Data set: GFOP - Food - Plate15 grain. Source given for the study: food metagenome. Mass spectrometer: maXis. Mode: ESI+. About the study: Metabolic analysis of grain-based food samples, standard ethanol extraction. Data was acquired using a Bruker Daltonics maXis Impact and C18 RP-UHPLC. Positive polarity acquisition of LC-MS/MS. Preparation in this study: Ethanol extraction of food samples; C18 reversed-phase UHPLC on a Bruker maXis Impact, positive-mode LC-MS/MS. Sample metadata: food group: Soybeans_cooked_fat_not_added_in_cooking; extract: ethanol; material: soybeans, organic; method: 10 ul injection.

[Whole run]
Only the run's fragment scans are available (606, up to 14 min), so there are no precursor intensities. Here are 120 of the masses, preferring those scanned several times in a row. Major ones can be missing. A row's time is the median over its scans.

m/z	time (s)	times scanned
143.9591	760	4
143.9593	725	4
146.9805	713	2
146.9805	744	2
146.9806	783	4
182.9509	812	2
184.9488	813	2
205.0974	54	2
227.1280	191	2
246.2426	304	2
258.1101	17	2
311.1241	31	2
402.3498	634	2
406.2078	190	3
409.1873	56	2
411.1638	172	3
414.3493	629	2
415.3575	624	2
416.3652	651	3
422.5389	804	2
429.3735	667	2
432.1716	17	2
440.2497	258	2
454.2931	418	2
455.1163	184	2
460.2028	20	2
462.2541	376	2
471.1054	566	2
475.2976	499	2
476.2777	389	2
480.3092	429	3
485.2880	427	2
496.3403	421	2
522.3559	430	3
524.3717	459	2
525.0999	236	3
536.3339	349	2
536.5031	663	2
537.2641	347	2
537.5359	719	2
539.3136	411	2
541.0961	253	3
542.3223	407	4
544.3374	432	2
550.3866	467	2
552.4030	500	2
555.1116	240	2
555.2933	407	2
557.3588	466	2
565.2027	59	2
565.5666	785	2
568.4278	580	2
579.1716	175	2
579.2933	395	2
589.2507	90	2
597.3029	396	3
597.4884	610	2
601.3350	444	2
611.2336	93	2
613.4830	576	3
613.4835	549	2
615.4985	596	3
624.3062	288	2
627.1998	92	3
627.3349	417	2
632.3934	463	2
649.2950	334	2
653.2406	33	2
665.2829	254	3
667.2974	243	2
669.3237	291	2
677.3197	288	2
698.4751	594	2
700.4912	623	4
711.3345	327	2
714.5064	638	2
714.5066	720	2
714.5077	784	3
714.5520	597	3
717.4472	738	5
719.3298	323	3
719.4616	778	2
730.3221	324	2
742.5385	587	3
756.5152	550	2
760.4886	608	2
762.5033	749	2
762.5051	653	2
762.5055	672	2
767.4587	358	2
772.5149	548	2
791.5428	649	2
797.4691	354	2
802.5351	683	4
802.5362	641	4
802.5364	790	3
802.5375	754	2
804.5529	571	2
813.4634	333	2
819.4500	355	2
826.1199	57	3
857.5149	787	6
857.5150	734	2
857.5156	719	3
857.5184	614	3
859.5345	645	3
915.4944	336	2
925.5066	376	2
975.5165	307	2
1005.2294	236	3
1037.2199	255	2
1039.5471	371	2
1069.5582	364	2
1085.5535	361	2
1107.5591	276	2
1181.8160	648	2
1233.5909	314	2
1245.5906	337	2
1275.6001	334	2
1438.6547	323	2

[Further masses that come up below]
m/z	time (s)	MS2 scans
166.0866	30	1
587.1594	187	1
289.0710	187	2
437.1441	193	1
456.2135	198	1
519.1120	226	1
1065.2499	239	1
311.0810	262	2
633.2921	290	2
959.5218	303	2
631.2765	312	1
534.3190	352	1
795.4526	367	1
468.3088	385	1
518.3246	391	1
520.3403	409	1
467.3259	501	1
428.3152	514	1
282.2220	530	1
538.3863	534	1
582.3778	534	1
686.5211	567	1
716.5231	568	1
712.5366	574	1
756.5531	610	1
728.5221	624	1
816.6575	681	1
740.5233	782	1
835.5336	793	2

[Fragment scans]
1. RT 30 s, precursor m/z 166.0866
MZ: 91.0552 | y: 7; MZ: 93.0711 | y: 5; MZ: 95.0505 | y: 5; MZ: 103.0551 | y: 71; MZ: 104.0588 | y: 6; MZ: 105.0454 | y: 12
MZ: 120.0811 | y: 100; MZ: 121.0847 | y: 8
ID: Putatively Phenylalanine (C9H11NO2, [M+H]+): NC(Cc1ccccc1)C(=O)O. Belongs to Organic acids and derivatives / Carboxylic acids and derivatives.
Peaks:
- m/z 91.0552 C7H7+ benzyl/tropylium
- m/z 93.0711 C7H9+ (piece *Cc1ccccc1)
- m/z 103.0551 C8H7+ (CH5NO2 lost)
- m/z 120.0811 C8H10N+ phenylalanine immonium

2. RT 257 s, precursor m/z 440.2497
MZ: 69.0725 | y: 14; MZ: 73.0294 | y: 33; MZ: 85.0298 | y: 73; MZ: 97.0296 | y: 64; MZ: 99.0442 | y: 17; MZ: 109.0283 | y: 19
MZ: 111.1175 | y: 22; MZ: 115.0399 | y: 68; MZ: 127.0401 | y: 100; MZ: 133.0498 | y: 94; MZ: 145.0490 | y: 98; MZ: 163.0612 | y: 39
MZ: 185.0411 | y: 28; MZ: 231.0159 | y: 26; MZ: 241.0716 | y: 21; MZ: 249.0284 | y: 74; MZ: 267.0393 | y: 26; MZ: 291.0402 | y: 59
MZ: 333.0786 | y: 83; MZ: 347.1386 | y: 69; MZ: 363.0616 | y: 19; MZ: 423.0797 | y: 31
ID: [M+NH4]+ of C19H34O10; a weak lead is 1-Octen-3-yl primeveroside, C=CC(CCCCC)OC1OC(COC2OCC(O)C(O)C2O)C(O)C(O)C1O or something close to it. Estimated probability 0.54. Class: Fatty Acyls.
Peaks:
- m/z 73.0294 C3H5O2+
- m/z 97.0296 C5H5O2+
- m/z 99.0442 C5H7O2+
- m/z 109.0283 C6H5O2+
- m/z 111.1175 C8H15+
- m/z 115.0399 C5H7O3+
- m/z 127.0401 C6H7O3+
- m/z 133.0498 C5H9O4+
- m/z 145.0490 C6H9O4+
- m/z 163.0612 C6H11O5+
- m/z 241.0716 C11H13O6+

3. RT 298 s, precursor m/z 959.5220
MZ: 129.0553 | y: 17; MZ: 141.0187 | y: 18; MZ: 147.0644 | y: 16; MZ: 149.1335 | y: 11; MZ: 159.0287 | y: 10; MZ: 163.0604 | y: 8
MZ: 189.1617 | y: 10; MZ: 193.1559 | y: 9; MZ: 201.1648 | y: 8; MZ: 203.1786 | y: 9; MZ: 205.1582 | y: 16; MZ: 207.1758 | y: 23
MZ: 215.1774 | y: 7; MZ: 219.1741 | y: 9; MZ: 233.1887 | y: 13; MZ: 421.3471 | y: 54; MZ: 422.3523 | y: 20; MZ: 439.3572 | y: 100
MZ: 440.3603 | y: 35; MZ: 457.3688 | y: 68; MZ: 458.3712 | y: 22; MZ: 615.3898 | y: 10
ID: [M+H]+ of C48H78O19; a weak lead is CC1OC(OC2C(OC3C(OC4CCC5(C)C(CCC6(C)C5CC=C5C7CC(C)(CO)CC(O)C7(C)CCC56C)C4(C)CO)OC(C(=O)O)C(O)C3O)OC(CO)C(O)C2O)C(O)C(O)C1O or something close to it. Estimated probability 0.53.
Ranked candidates for C48H78O19 [M+H]+:
- CC1OC(OC2C(OC3C(OC4CCC5(C)C(CCC6(C)C5CC=C5C7CC(C)(CO)CC(O)C7(C)CCC56C)C4(C)CO)OC(C(=O)O)C(O)C3O)OC(CO)C(O)C2O)C(O)C(O)C1O, p=0.26
- soyasaponin A3, CC1OC(OC2C(OC3C(OC4CCC5(C)C(CCC6(C)C5CC=C5C7CC(C)(C)C(O)C(O)C7(C)CCC56C)C4(C)CO)OC(C(=O)O)C(O)C3O)OC(CO)C(O)C2O)C(O)C(O)C1O, p=0.11
- CC1OC(OC2C(OC3C(OC4CCC5(C)C(CCC6(C)C5CC=C5C7CC(C)(CO)C(C)C(O)C7(C)CCC56C)C4CO)OC(C(=O)O)C(O)C3O)OC(CO)C(O)C2O)C(O)C(O)C1O, p=0.05
- none of these, p=0.58
Peaks:
- m/z 129.0553 C6H9O3+
- m/z 141.0187 C6H5O4+
- m/z 149.1335 C11H17+
- m/z 159.0287 C6H7O5+
- m/z 163.0604 C6H11O5+
- m/z 201.1648 C15H21+
- m/z 207.1758 C14H23O+
- m/z 219.1741 C15H23O+
- m/z 421.3471 C30H45O+
- m/z 439.3572 C30H47O2+
- m/z 457.3688 C30H49O3+
- m/z 615.3898 C36H55O8+

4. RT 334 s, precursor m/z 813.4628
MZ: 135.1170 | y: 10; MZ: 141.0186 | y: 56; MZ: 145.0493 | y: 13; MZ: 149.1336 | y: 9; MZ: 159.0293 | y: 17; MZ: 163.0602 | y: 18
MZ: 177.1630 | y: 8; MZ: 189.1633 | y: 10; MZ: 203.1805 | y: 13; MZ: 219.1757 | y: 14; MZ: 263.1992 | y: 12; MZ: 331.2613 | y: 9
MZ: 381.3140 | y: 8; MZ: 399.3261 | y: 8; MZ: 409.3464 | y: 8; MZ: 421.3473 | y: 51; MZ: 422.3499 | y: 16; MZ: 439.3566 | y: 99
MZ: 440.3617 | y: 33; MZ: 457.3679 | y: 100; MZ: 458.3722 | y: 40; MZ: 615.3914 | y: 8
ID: [M+H]+ of C42H68O15; a weak lead is Kudzusaponin SA1, CC1(C)CC2C3=CCC4C5(C)CCC(OC6OC(C(=O)O)C(O)C(O)C6OC6OC(CO)C(O)C(O)C6O)C(C)(CO)C5CCC4(C)C3(C)CCC2(C)C(O)C1O or something close to it. Estimated probability 0.52.
Ranked candidates for C42H68O15 [M+H]+:
- Kudzusaponin SA1, CC1(C)CC2C3=CCC4C5(C)CCC(OC6OC(C(=O)O)C(O)C(O)C6OC6OC(CO)C(O)C(O)C6O)C(C)(CO)C5CCC4(C)C3(C)CCC2(C)C(O)C1O, p=0.35
- CC1(CO)CCC2(CO)C(O)CC3(C)C(=CCC4C5(C)CCC(OC6OC(C(=O)O)C(O)C(OC7OC(CO)C(O)C(O)C7O)C6O)C(C)(C)C5CCC43C)C2C1, p=0.04
- CC1(CO)CC(O)C2(C)CCC3(C)C(=CCC4C5(C)CCC(OC6OC(C(=O)O)C(O)C(O)C6OC6OC(CO)C(O)C(O)C6O)C(C)(CO)C5CCC43C)C2C1, p=0.04
- none of these, p=0.57
Peaks:
- m/z 135.1170 C10H15+
- m/z 141.0186 C6H5O4+
- m/z 145.0493 C6H9O4+
- m/z 149.1336 C11H17+
- m/z 159.0293 C6H7O5+
- m/z 163.0602 C6H11O5+
- m/z 189.1633 C14H21+
- m/z 203.1805 C15H23+
- m/z 219.1757 C15H23O+
- m/z 399.3261 C27H43O2+
- m/z 409.3464 C29H45O+
- m/z 421.3473 C30H45O+
- m/z 439.3566 C30H47O2+
- m/z 457.3679 C30H49O3+
- m/z 615.3914 C36H55O8+ (C6H14O7 lost)

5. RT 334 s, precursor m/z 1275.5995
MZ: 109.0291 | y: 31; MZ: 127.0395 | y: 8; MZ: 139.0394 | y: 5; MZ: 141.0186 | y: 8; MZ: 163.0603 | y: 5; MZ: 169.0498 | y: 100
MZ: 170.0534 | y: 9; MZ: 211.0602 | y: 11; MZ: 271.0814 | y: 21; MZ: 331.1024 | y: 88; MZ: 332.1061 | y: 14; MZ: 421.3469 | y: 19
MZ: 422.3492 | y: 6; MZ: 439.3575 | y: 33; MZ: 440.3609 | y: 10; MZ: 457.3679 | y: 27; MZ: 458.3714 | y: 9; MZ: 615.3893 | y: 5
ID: [M+H]+ of C61H94O28; probably Soyasaponin Af, CC(=O)OCC1OC(OC2C(O)COC(OC3C(O)C(C)(C)CC4C5=CCC6C7(C)CCC(OC8OC(C(=O)O)C(O)C(O)C8OC8OC(CO)C(O)C(O)C8O)C(C)(CO)C7CCC6(C)C5(C)CCC43C)C2O)C(OC(C)=O)C(OC(C)=O)C1OC(C)=O or a near isomer. Estimated probability 0.78. Class: Organooxygen compounds.
Peaks:
- m/z 109.0291 C6H5O2+
- m/z 127.0395 C6H7O3+
- m/z 139.0394 C7H7O3+
- m/z 141.0186 C6H5O4+
- m/z 163.0603 C6H11O5+
- m/z 169.0498 C8H9O4+
- m/z 211.0602 C10H11O5+
- m/z 271.0814 C12H15O7+
- m/z 331.1024 C14H19O9+
- m/z 421.3469 C30H45O+
- m/z 439.3575 C30H47O2+
- m/z 457.3679 C30H49O3+

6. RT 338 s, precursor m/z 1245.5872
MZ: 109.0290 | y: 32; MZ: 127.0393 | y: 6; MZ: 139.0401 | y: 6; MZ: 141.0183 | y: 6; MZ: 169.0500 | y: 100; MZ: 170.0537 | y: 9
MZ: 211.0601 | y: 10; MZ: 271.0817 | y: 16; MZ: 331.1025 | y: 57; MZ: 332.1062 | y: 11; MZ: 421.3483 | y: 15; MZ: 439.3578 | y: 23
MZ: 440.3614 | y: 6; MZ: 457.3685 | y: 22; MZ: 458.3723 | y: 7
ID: [M+H]+ of C60H92O27; a weak lead is Soyasaponin Ah, CC(=O)OCC1OC(OC2C(O)COC(OC3C(O)C(C)(C)CC4C5=CCC6C7(C)CCC(OC8OC(C(=O)O)C(O)C(O)C8OC8OCC(O)C(O)C8O)C(C)(CO)C7CCC6(C)C5(C)CCC43C)C2O)C(OC(C)=O)C(OC(C)=O)C1OC(C)=O or something close to it. Estimated probability 0.69. Class: Prenol lipids.
Peaks:
- m/z 109.0290 C6H5O2+
- m/z 127.0393 C6H7O3+
- m/z 139.0401 C7H7O3+
- m/z 141.0183 C6H5O4+
- m/z 169.0500 C8H9O4+
- m/z 211.0601 C10H11O5+
- m/z 271.0817 C12H15O7+
- m/z 331.1025 C14H19O9+
- m/z 421.3483 C30H45O+
- m/z 439.3578 C30H47O2+
- m/z 457.3685 C30H49O3+

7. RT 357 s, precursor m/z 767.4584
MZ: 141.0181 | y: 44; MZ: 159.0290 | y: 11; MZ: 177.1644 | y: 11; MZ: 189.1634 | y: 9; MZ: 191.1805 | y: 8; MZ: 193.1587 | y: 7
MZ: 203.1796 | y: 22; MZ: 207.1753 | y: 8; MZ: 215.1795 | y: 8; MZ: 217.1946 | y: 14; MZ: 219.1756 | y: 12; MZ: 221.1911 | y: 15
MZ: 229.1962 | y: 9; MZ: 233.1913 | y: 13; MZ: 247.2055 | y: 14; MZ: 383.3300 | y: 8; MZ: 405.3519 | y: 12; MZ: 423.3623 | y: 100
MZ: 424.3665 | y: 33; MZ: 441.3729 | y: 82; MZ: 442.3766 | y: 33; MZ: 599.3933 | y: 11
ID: [M+H]+ of C41H66O13; probably Soyasaponin IV, CC1(C)CC(O)C2(C)CCC3(C)C(=CCC4C5(C)CCC(OC6OC(C(=O)O)C(O)C(O)C6OC6OCC(O)C(O)C6O)C(C)(CO)C5CCC43C)C2C1 or a near isomer. Estimated probability 0.85.
Ranked candidates for C41H66O13 [M+H]+:
- Soyasaponin IV, CC1(C)CC(O)C2(C)CCC3(C)C(=CCC4C5(C)CCC(OC6OC(C(=O)O)C(O)C(O)C6OC6OCC(O)C(O)C6O)C(C)(CO)C5CCC43C)C2C1, p=0.31
- CC1(C)CC(O)C2(C)CCC3(C)C(=CCC4C5(C)CCC(OC6OC(C(=O)O)C(O)C(O)C6OC6OC(CO)C(O)C6O)C(C)(CO)C5CCC43C)C2C1, p=0.05
- none of these, p=0.64
Peaks:
- m/z 141.0181 C6H5O4+
- m/z 159.0290 C6H7O5+
- m/z 177.1644 C13H21+
- m/z 189.1634 C14H21+
- m/z 191.1805 C14H23+
- m/z 193.1587 C13H21O+
- m/z 203.1796 C15H23+
- m/z 207.1753 C14H23O+
- m/z 215.1795 C16H23+
- m/z 219.1756 C15H23O+
- m/z 221.1911 C15H25O+
- m/z 229.1962 C17H25+
- m/z 233.1913 C16H25O+
- m/z 247.2055 C17H27O+
- m/z 405.3519 C30H45+
- m/z 423.3623 C30H47O+
- m/z 441.3729 C30H49O2+

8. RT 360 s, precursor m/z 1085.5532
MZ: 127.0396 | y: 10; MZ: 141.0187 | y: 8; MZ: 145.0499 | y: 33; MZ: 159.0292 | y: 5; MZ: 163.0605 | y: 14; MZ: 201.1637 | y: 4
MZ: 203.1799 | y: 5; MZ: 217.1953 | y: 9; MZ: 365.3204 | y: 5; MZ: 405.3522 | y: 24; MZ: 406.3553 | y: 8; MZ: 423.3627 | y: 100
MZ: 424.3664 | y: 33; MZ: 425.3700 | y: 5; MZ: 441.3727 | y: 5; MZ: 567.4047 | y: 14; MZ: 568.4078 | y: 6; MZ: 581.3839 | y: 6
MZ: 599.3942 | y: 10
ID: [M+H]+ of C54H84O22; probably CC1=C(O)C(=O)CC(OC2CC(C)(C)CC3C4=CCC5C6(C)CCC(OC7OC(C(=O)O)C(O)C(O)C7OC7OC(CO)C(O)C(O)C7OC7OC(CO)C(O)C(O)C7O)C(C)(CO)C6CCC5(C)C4(C)CCC23C)O1 or a near isomer. Estimated probability 0.70. Class: Prenol lipids.
Peaks:
- m/z 127.0396 C6H7O3+
- m/z 141.0187 C6H5O4+
- m/z 145.0499 C6H9O4+
- m/z 159.0292 C6H7O5+
- m/z 163.0605 C6H11O5+
- m/z 201.1637 C15H21+
- m/z 203.1799 C15H23+
- m/z 217.1953 C16H25+
- m/z 365.3204 C27H41+
- m/z 405.3522 C30H45+
- m/z 423.3627 C30H47O+
- m/z 441.3727 C30H49O2+
- m/z 599.3942 C36H55O7+

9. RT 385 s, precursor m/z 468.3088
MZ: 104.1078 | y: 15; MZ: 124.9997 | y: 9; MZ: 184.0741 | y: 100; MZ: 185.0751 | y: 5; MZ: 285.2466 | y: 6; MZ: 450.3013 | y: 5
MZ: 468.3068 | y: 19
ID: [M+H]+ of LPC 14:0, C22H46NO7P (rule-based lipid annotation). Branching and the place of the chain on the backbone are not determined.
Peaks:
- m/z 104.1078 C5H14NO+
- m/z 124.9997 C2H6O4P+
- m/z 184.0741 C5H15NO4P+
- m/z 468.3068 C22H47NO7P+ precursor

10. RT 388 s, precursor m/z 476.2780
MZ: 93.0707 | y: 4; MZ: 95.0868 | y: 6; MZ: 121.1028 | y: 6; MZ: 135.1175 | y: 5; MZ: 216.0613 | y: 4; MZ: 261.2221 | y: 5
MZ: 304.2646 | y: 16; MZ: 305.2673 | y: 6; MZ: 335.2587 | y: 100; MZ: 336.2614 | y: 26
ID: [M+H]+ of LPE 18:3, C23H42NO7P (rule-based lipid annotation). The chain is known only by its carbons and double bonds.
Peaks:
- m/z 93.0707 C7H9+
- m/z 95.0868 C7H11+
- m/z 135.1175 C10H15+
- m/z 261.2221 C18H29O+
- m/z 304.2646 C20H34NO+ (C3H9O6P lost)
- m/z 335.2587 C21H35O3+ (C2H8NO4P lost)

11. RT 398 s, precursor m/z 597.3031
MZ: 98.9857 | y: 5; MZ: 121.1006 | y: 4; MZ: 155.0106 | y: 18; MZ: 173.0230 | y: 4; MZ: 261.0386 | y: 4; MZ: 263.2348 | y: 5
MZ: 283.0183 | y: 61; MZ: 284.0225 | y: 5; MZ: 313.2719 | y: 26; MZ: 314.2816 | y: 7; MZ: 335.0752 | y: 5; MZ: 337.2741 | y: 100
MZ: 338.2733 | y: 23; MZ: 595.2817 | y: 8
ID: A weak lead: LPI 18:2, C27H49O12P, [M+H]+. Estimated probability 0.68.
Peaks:
- m/z 121.1006 C9H13+
- m/z 155.0106 C3H8O5P+
- m/z 261.0386 C6H14O9P+
- m/z 335.0752 C9H20O11P+
- m/z 337.2741 C21H37O3+

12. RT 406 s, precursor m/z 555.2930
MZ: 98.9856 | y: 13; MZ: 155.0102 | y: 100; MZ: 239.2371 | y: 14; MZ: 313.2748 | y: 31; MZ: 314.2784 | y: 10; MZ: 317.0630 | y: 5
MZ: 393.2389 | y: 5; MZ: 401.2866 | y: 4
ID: Probably LPI 16:0, C25H49O12P, as [M+H-H2O]+. Estimated probability 0.81.
Peaks:
- m/z 155.0102 C3H8O5P+
- m/z 239.2371 C16H31O+
- m/z 313.2748 C19H37O3+
- m/z 317.0630 C9H18O10P+

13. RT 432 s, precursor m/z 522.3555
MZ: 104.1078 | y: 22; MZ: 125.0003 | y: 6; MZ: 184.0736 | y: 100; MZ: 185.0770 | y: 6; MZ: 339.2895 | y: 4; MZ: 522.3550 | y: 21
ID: [M+H]+ of LPC 18:1, C26H52NO7P (rule-based lipid annotation).
Peaks:
- m/z 104.1078 C5H14NO+
- m/z 125.0003 C2H6O4P+
- m/z 184.0736 C5H15NO4P+
- m/z 339.2895 C21H39O3+ (C5H14NO4P lost)
- m/z 522.3550 C26H53NO7P+ precursor

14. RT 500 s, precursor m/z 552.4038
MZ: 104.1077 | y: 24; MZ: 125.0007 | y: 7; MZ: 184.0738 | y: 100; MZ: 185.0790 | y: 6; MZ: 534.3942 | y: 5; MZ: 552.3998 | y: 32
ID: [M+H]+ of LPC 20:0, C28H58NO7P (rule-based lipid annotation).
Peaks:
- m/z 104.1077 C5H14NO+
- m/z 125.0007 C2H6O4P+
- m/z 184.0738 C5H15NO4P+
- m/z 534.3942 C28H57NO6P+ (H2O lost)
- m/z 552.3998 C28H59NO7P+ precursor

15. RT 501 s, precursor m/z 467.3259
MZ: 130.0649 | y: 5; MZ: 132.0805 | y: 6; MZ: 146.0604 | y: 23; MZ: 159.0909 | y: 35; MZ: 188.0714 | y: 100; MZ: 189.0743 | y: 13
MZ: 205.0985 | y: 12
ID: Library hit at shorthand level: FA 18:2 amide of tryptophan | C29H42N2O3 | [M+H]+. Double-bond position and branching are not determined. (N-acyl amide).
Peaks:
- m/z 130.0649 C9H8N+
- m/z 132.0805 C9H10N+
- m/z 146.0604 C9H8NO+
- m/z 188.0714 C11H10NO2+
- m/z 205.0985 C11H13N2O2+

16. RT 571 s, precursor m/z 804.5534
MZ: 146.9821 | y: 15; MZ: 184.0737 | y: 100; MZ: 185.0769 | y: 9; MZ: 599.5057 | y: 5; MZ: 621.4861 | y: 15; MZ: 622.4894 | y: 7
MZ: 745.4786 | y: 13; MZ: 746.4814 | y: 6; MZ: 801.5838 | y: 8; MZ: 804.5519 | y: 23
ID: Lipid PC 38:7 (C46H78NO8P, [M+H]+); chains and positions are not fixed. Estimated probability 0.94.
Peaks:
- m/z 184.0737 C5H15NO4P+
- m/z 599.5057 C39H67O4+
- m/z 621.4861 C34H70O7P+ (C12H9NO lost)
- m/z 804.5519 C46H79NO8P+ precursor

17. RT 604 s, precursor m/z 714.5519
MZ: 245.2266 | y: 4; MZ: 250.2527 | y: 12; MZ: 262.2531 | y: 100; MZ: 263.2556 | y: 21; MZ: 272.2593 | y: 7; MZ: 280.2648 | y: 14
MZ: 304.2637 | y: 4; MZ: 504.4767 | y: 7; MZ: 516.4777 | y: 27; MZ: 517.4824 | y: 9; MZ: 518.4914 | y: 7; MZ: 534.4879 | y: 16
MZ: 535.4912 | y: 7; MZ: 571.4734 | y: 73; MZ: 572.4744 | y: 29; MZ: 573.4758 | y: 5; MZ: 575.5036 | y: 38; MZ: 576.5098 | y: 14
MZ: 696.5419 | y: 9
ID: A weak lead: HexCer 34:2;O3, C40H75NO9, [M+H]+. Estimated probability 0.56.
Peaks:
- m/z 245.2266 C18H29+
- m/z 250.2527 C17H32N+
- m/z 262.2531 C18H32N+
- m/z 272.2593 C16H34NO2+
- m/z 280.2648 C18H34NO+
- m/z 304.2637 C20H34NO+
- m/z 516.4777 C34H62NO2+ (C6H14O7 lost)
- m/z 534.4879 C34H64NO3+ (C6H12O6 lost)
- m/z 571.4734 C37H63O4+
- m/z 575.5036 C37H67O4+ (C3H9NO5 lost)
- m/z 696.5419 C40H74NO8+ (H2O lost)

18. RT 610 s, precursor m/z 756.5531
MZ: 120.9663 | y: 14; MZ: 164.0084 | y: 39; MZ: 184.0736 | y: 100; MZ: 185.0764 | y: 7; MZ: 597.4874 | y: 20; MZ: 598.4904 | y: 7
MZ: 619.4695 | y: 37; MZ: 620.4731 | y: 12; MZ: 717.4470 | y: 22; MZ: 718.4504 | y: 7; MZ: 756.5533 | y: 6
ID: PC 34:3, C42H78NO8P, [M+H]+; phosphatidylcholine by its class-specific fragments. Sum composition; the individual chains are not resolved.
Peaks:
- m/z 184.0736 C5H15NO4P+
- m/z 619.4695 C34H68O7P+ (C8H11NO lost)
- m/z 756.5533 C42H79NO8P+ precursor

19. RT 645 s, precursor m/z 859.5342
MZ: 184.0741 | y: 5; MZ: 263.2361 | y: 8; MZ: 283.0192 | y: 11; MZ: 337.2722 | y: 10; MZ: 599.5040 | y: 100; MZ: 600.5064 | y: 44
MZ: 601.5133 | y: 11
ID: A weak lead: PI 36:4, C45H79O13P, [M+H]+. Estimated probability 0.60.
Peaks:
- m/z 599.5040 C39H67O4+

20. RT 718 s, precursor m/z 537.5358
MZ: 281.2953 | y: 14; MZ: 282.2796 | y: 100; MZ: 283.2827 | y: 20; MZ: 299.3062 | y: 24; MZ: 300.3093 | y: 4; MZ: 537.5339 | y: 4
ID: [M+H]+ of C34H68N2O2; a weak lead is N-[2-(hexadecanoylamino)ethyl]hexadecanamide, CCCCCCCCCCCCCCCC(=O)NCCNC(=O)CCCCCCCCCCCCCCC or something close to it. Estimated probability 0.53. Class: Fatty Acyls.
Peaks:
- m/z 281.2953 C18H37N2+
- m/z 282.2796 C18H36NO+
- m/z 299.3062 C18H39N2O+
- m/z 537.5339 C34H69N2O2+ precursor

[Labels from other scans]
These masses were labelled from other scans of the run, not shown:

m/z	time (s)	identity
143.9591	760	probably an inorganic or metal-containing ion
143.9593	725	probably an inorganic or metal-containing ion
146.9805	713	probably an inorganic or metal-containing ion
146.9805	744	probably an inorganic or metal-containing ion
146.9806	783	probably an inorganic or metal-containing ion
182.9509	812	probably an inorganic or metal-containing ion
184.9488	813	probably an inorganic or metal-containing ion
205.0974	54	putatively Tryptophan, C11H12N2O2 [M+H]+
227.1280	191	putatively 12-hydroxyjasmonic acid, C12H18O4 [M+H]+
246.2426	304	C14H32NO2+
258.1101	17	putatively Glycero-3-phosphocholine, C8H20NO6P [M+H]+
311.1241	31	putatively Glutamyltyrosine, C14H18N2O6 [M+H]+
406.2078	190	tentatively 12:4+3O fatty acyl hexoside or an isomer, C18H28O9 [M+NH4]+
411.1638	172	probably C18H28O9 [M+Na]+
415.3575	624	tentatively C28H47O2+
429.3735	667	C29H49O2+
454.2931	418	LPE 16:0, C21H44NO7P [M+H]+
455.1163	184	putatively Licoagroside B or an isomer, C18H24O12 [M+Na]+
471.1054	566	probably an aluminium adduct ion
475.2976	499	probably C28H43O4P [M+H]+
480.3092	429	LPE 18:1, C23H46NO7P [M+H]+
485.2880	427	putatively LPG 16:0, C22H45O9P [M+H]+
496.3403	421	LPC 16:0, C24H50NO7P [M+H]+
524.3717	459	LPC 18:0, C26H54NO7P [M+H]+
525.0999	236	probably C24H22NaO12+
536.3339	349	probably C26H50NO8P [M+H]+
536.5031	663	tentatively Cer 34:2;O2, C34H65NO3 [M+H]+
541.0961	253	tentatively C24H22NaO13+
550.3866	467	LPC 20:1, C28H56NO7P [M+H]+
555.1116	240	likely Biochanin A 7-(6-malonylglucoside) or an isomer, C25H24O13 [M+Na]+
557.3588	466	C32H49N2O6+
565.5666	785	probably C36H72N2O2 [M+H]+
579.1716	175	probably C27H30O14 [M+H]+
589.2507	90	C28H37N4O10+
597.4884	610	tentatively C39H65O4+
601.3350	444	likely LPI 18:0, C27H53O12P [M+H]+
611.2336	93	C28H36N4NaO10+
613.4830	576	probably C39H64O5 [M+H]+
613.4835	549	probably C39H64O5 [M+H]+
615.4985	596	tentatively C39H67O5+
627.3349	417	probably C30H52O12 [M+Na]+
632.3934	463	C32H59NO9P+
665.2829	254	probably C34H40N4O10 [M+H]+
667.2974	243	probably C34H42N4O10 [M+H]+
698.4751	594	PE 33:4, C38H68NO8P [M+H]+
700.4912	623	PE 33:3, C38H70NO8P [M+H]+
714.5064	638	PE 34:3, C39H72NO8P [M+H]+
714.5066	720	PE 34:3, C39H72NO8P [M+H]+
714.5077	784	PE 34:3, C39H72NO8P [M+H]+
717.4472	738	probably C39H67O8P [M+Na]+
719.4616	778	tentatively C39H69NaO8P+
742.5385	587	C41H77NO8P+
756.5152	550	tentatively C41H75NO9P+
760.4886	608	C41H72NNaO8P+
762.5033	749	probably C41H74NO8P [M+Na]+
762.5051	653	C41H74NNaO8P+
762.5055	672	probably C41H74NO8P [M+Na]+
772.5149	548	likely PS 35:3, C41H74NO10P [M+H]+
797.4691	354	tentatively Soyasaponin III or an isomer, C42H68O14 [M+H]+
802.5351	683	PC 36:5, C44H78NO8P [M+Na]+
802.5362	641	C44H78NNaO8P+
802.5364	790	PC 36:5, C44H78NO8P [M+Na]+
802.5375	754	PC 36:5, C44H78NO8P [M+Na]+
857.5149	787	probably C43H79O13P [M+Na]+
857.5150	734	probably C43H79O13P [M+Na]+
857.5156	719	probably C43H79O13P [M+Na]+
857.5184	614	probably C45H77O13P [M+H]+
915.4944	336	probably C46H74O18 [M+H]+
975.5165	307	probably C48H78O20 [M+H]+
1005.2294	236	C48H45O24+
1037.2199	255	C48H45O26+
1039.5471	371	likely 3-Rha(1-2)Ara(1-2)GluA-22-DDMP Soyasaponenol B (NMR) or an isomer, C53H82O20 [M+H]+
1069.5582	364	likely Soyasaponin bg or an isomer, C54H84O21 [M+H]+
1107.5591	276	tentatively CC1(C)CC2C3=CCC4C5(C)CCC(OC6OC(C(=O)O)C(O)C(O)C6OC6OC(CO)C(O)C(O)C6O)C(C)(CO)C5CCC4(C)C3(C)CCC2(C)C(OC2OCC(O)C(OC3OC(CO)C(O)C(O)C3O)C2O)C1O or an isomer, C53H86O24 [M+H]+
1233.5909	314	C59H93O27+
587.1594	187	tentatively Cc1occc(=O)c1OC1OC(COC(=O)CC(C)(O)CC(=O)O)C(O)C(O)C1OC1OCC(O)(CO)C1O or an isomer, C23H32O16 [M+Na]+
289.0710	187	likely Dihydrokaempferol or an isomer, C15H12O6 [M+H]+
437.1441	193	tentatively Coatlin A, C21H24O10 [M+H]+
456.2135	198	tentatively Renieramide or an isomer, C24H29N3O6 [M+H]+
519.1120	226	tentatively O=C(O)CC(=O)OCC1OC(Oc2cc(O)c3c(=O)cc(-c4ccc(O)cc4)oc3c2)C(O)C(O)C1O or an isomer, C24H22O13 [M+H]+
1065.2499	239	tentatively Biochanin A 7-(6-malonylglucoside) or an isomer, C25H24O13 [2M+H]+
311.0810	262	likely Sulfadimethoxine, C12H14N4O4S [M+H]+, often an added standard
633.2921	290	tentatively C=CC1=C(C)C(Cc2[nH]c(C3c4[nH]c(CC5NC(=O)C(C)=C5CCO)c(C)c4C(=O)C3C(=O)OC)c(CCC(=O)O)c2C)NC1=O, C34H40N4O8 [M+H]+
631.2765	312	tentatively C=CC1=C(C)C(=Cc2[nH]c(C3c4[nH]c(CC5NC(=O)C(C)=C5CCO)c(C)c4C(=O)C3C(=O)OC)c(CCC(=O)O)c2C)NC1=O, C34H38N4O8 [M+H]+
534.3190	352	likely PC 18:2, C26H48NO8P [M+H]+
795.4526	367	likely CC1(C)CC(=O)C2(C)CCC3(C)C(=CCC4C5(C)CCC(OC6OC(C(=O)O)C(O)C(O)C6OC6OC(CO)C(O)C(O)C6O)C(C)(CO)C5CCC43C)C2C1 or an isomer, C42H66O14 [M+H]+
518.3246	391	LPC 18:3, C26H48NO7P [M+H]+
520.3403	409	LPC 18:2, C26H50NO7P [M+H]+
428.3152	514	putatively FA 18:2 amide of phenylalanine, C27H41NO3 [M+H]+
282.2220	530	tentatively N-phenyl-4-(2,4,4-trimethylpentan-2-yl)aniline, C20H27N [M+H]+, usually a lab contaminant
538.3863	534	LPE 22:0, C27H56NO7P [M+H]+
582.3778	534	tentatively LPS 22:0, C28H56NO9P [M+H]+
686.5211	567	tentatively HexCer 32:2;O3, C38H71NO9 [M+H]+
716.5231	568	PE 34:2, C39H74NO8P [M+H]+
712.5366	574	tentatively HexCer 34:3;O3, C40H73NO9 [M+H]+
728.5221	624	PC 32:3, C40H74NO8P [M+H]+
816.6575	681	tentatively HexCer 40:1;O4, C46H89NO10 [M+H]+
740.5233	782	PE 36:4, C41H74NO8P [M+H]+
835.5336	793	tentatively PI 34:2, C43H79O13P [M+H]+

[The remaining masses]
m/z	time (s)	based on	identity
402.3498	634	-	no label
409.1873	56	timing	probably [2M+H]+ of the molecule that gives 205.0974 (putatively Tryptophan)
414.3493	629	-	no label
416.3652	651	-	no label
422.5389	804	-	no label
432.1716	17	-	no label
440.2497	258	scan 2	tentatively 1-Octen-3-yl primeveroside or an isomer, C19H34O10 [M+NH4]+
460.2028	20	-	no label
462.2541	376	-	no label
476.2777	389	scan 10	LPE 18:3, C23H42NO7P [M+H]+
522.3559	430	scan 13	LPC 18:1, C26H52NO7P [M+H]+
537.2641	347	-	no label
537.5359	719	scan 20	tentatively N-[2-(hexadecanoylamino)ethyl]hexadecanamide or an isomer, C34H68N2O2 [M+H]+, usually a lab contaminant
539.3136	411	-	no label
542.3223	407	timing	probably [M+Na]+ of the molecule that gives 520.3403 (LPC 18:2)
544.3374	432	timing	probably [M+Na]+ of the molecule that gives 522.3559 (LPC 18:1)
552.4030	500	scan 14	LPC 20:0, C28H58NO7P [M+H]+
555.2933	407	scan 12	likely LPI 16:0, C25H49O12P [M+H-H2O]+
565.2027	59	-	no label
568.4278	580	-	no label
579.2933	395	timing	probably [M+H-H2O]+ of the molecule that gives 597.3029 (tentatively LPI 18:2)
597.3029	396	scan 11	tentatively LPI 18:2, C27H49O12P [M+H]+
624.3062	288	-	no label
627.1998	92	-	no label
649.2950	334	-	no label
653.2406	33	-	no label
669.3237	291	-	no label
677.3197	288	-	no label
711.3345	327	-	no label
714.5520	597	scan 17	tentatively HexCer 34:2;O3, C40H75NO9 [M+H]+
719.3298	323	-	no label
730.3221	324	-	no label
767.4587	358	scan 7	likely Soyasaponin IV or an isomer, C41H66O13 [M+H]+
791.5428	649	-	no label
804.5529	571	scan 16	PC 38:7, C46H78NO8P [M+H]+
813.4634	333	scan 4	tentatively Kudzusaponin SA1 or an isomer, C42H68O15 [M+H]+
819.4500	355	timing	probably [M+Na]+ of the molecule that gives 797.4691 (tentatively Soyasaponin III or an isomer)
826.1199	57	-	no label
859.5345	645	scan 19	tentatively PI 36:4, C45H79O13P [M+H]+
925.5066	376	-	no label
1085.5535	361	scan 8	likely CC1=C(O)C(=O)CC(OC2CC(C)(C)CC3C4=CCC5C6(C)CCC(OC7OC(C(=O)O)C(O)C(O)C7OC7OC(CO)C(O)C(O)C7OC7OC(CO)C(O)C(O)C7O)C(C)(CO)C6CCC5(C)C4(C)CCC23C)O1 or an isomer, C54H84O22 [M+H]+
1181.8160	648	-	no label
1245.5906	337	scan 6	tentatively Soyasaponin Ah or an isomer, C60H92O27 [M+H]+
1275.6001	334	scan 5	likely Soyasaponin Af or an isomer, C61H94O28 [M+H]+
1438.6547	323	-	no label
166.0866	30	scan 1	putatively Phenylalanine, C9H11NO2 [M+H]+
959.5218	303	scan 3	tentatively CC1OC(OC2C(OC3C(OC4CCC5(C)C(CCC6(C)C5CC=C5C7CC(C)(CO)CC(O)C7(C)CCC56C)C4(C)CO)OC(C(=O)O)C(O)C3O)OC(CO)C(O)C2O)C(O)C(O)C1O or an isomer, C48H78O19 [M+H]+
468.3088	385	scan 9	LPC 14:0, C22H46NO7P [M+H]+
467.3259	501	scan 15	putatively FA 18:2 amide of tryptophan, C29H42N2O3 [M+H]+
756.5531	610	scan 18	PC 34:3, C42H78NO8P [M+H]+

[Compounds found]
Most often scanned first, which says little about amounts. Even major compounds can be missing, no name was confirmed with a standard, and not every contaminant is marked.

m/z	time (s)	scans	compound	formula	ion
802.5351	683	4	PC 36:5	C44H78NO8P	[M+Na]+
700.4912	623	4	PE 33:3	C38H70NO8P	[M+H]+
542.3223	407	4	LPC 18:2	C26H50NO7P	probably [M+Na]+
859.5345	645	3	tentatively PI 36:4	C45H79O13P	[M+H]+
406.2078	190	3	tentatively 12:4+3O fatty acyl hexoside or an isomer	C18H28O9	[M+NH4]+
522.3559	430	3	LPC 18:1	C26H52NO7P	[M+H]+
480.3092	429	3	LPE 18:1	C23H46NO7P	[M+H]+
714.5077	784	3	PE 34:3	C39H72NO8P	[M+H]+
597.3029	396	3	tentatively LPI 18:2	C27H49O12P	[M+H]+
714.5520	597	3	tentatively HexCer 34:2;O3	C40H75NO9	[M+H]+
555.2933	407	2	likely LPI 16:0	C25H49O12P	[M+H-H2O]+
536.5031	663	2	tentatively Cer 34:2;O2	C34H65NO3	[M+H]+
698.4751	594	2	PE 33:4	C38H68NO8P	[M+H]+
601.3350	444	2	likely LPI 18:0	C27H53O12P	[M+H]+
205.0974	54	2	putatively Tryptophan	C11H12N2O2	[M+H]+
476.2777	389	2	LPE 18:3	C23H42NO7P	[M+H]+
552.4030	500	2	LPC 20:0	C28H58NO7P	[M+H]+
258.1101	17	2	putatively Glycero-3-phosphocholine	C8H20NO6P	[M+H]+
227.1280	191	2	putatively 12-hydroxyjasmonic acid	C12H18O4	[M+H]+
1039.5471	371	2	likely 3-Rha(1-2)Ara(1-2)GluA-22-DDMP Soyasaponenol B (NMR) or an isomer	C53H82O20	[M+H]+
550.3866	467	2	LPC 20:1	C28H56NO7P	[M+H]+
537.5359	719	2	tentatively N-[2-(hexadecanoylamino)ethyl]hexadecanamide or an isomer, usually a lab contaminant	C34H68N2O2	[M+H]+
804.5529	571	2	PC 38:7	C46H78NO8P	[M+H]+
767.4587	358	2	likely Soyasaponin IV or an isomer	C41H66O13	[M+H]+
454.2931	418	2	LPE 16:0	C21H44NO7P	[M+H]+
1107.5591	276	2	tentatively CC1(C)CC2C3=CCC4C5(C)CCC(OC6OC(C(=O)O)C(O)C(O)C6OC6OC(CO)C(O)C(O)C6O)C(C)(CO)C5CCC4(C)C3(C)CCC2(C)C(OC2OCC(O)C(OC3OC(CO)C(O)C(O)C3O)C2O)C1O or an isomer	C53H86O24	[M+H]+
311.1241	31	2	putatively Glutamyltyrosine	C14H18N2O6	[M+H]+
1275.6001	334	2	likely Soyasaponin Af or an isomer	C61H94O28	[M+H]+
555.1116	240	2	likely Biochanin A 7-(6-malonylglucoside) or an isomer	C25H24O13	[M+Na]+
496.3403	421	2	LPC 16:0	C24H50NO7P	[M+H]+
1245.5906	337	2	tentatively Soyasaponin Ah or an isomer	C60H92O27	[M+H]+
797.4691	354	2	tentatively Soyasaponin III or an isomer	C42H68O14	[M+H]+
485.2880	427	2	putatively LPG 16:0	C22H45O9P	[M+H]+
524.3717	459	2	LPC 18:0	C26H54NO7P	[M+H]+
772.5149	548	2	likely PS 35:3	C41H74NO10P	[M+H]+
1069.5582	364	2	likely Soyasaponin bg or an isomer	C54H84O21	[M+H]+
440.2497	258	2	tentatively 1-Octen-3-yl primeveroside or an isomer	C19H34O10	[M+NH4]+
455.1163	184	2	putatively Licoagroside B or an isomer	C18H24O12	[M+Na]+
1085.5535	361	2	likely CC1=C(O)C(=O)CC(OC2CC(C)(C)CC3C4=CCC5C6(C)CCC(OC7OC(C(=O)O)C(O)C(O)C7OC7OC(CO)C(O)C(O)C7OC7OC(CO)C(O)C(O)C7O)C(C)(CO)C6CCC5(C)C4(C)CCC23C)O1 or an isomer	C54H84O22	[M+H]+
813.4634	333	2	tentatively Kudzusaponin SA1 or an isomer	C42H68O15	[M+H]+
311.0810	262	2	likely Sulfadimethoxine, often an added standard	C12H14N4O4S	[M+H]+
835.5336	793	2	tentatively PI 34:2	C43H79O13P	[M+H]+
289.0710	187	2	likely Dihydrokaempferol or an isomer	C15H12O6	[M+H]+
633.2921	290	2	tentatively C=CC1=C(C)C(Cc2[nH]c(C3c4[nH]c(CC5NC(=O)C(C)=C5CCO)c(C)c4C(=O)C3C(=O)OC)c(CCC(=O)O)c2C)NC1=O	C34H40N4O8	[M+H]+
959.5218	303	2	tentatively CC1OC(OC2C(OC3C(OC4CCC5(C)C(CCC6(C)C5CC=C5C7CC(C)(CO)CC(O)C7(C)CCC56C)C4(C)CO)OC(C(=O)O)C(O)C3O)OC(CO)C(O)C2O)C(O)C(O)C1O or an isomer	C48H78O19	[M+H]+
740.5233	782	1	PE 36:4	C41H74NO8P	[M+H]+
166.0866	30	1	putatively Phenylalanine	C9H11NO2	[M+H]+
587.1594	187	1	tentatively Cc1occc(=O)c1OC1OC(COC(=O)CC(C)(O)CC(=O)O)C(O)C(O)C1OC1OCC(O)(CO)C1O or an isomer	C23H32O16	[M+Na]+
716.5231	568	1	PE 34:2	C39H74NO8P	[M+H]+
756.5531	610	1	PC 34:3	C42H78NO8P	[M+H]+
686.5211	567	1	tentatively HexCer 32:2;O3	C38H71NO9	[M+H]+
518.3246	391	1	LPC 18:3	C26H48NO7P	[M+H]+
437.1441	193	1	tentatively Coatlin A	C21H24O10	[M+H]+
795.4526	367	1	likely CC1(C)CC(=O)C2(C)CCC3(C)C(=CCC4C5(C)CCC(OC6OC(C(=O)O)C(O)C(O)C6OC6OC(CO)C(O)C(O)C6O)C(C)(CO)C5CCC43C)C2C1 or an isomer	C42H66O14	[M+H]+
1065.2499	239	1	tentatively Biochanin A 7-(6-malonylglucoside) or an isomer	C25H24O13	[2M+H]+
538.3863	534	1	LPE 22:0	C27H56NO7P	[M+H]+
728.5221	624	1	PC 32:3	C40H74NO8P	[M+H]+
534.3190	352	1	likely PC 18:2	C26H48NO8P	[M+H]+
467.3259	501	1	putatively FA 18:2 amide of tryptophan	C29H42N2O3	[M+H]+
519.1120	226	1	tentatively O=C(O)CC(=O)OCC1OC(Oc2cc(O)c3c(=O)cc(-c4ccc(O)cc4)oc3c2)C(O)C(O)C1O or an isomer	C24H22O13	[M+H]+
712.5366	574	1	tentatively HexCer 34:3;O3	C40H73NO9	[M+H]+
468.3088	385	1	LPC 14:0	C22H46NO7P	[M+H]+
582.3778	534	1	tentatively LPS 22:0	C28H56NO9P	[M+H]+
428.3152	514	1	putatively FA 18:2 amide of phenylalanine	C27H41NO3	[M+H]+
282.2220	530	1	tentatively N-phenyl-4-(2,4,4-trimethylpentan-2-yl)aniline, usually a lab contaminant	C20H27N	[M+H]+
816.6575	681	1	tentatively HexCer 40:1;O4	C46H89NO10	[M+H]+
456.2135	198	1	tentatively Renieramide or an isomer	C24H29N3O6	[M+H]+
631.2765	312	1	tentatively C=CC1=C(C)C(=Cc2[nH]c(C3c4[nH]c(CC5NC(=O)C(C)=C5CCO)c(C)c4C(=O)C3C(=O)OC)c(CCC(=O)O)c2C)NC1=O	C34H38N4O8	[M+H]+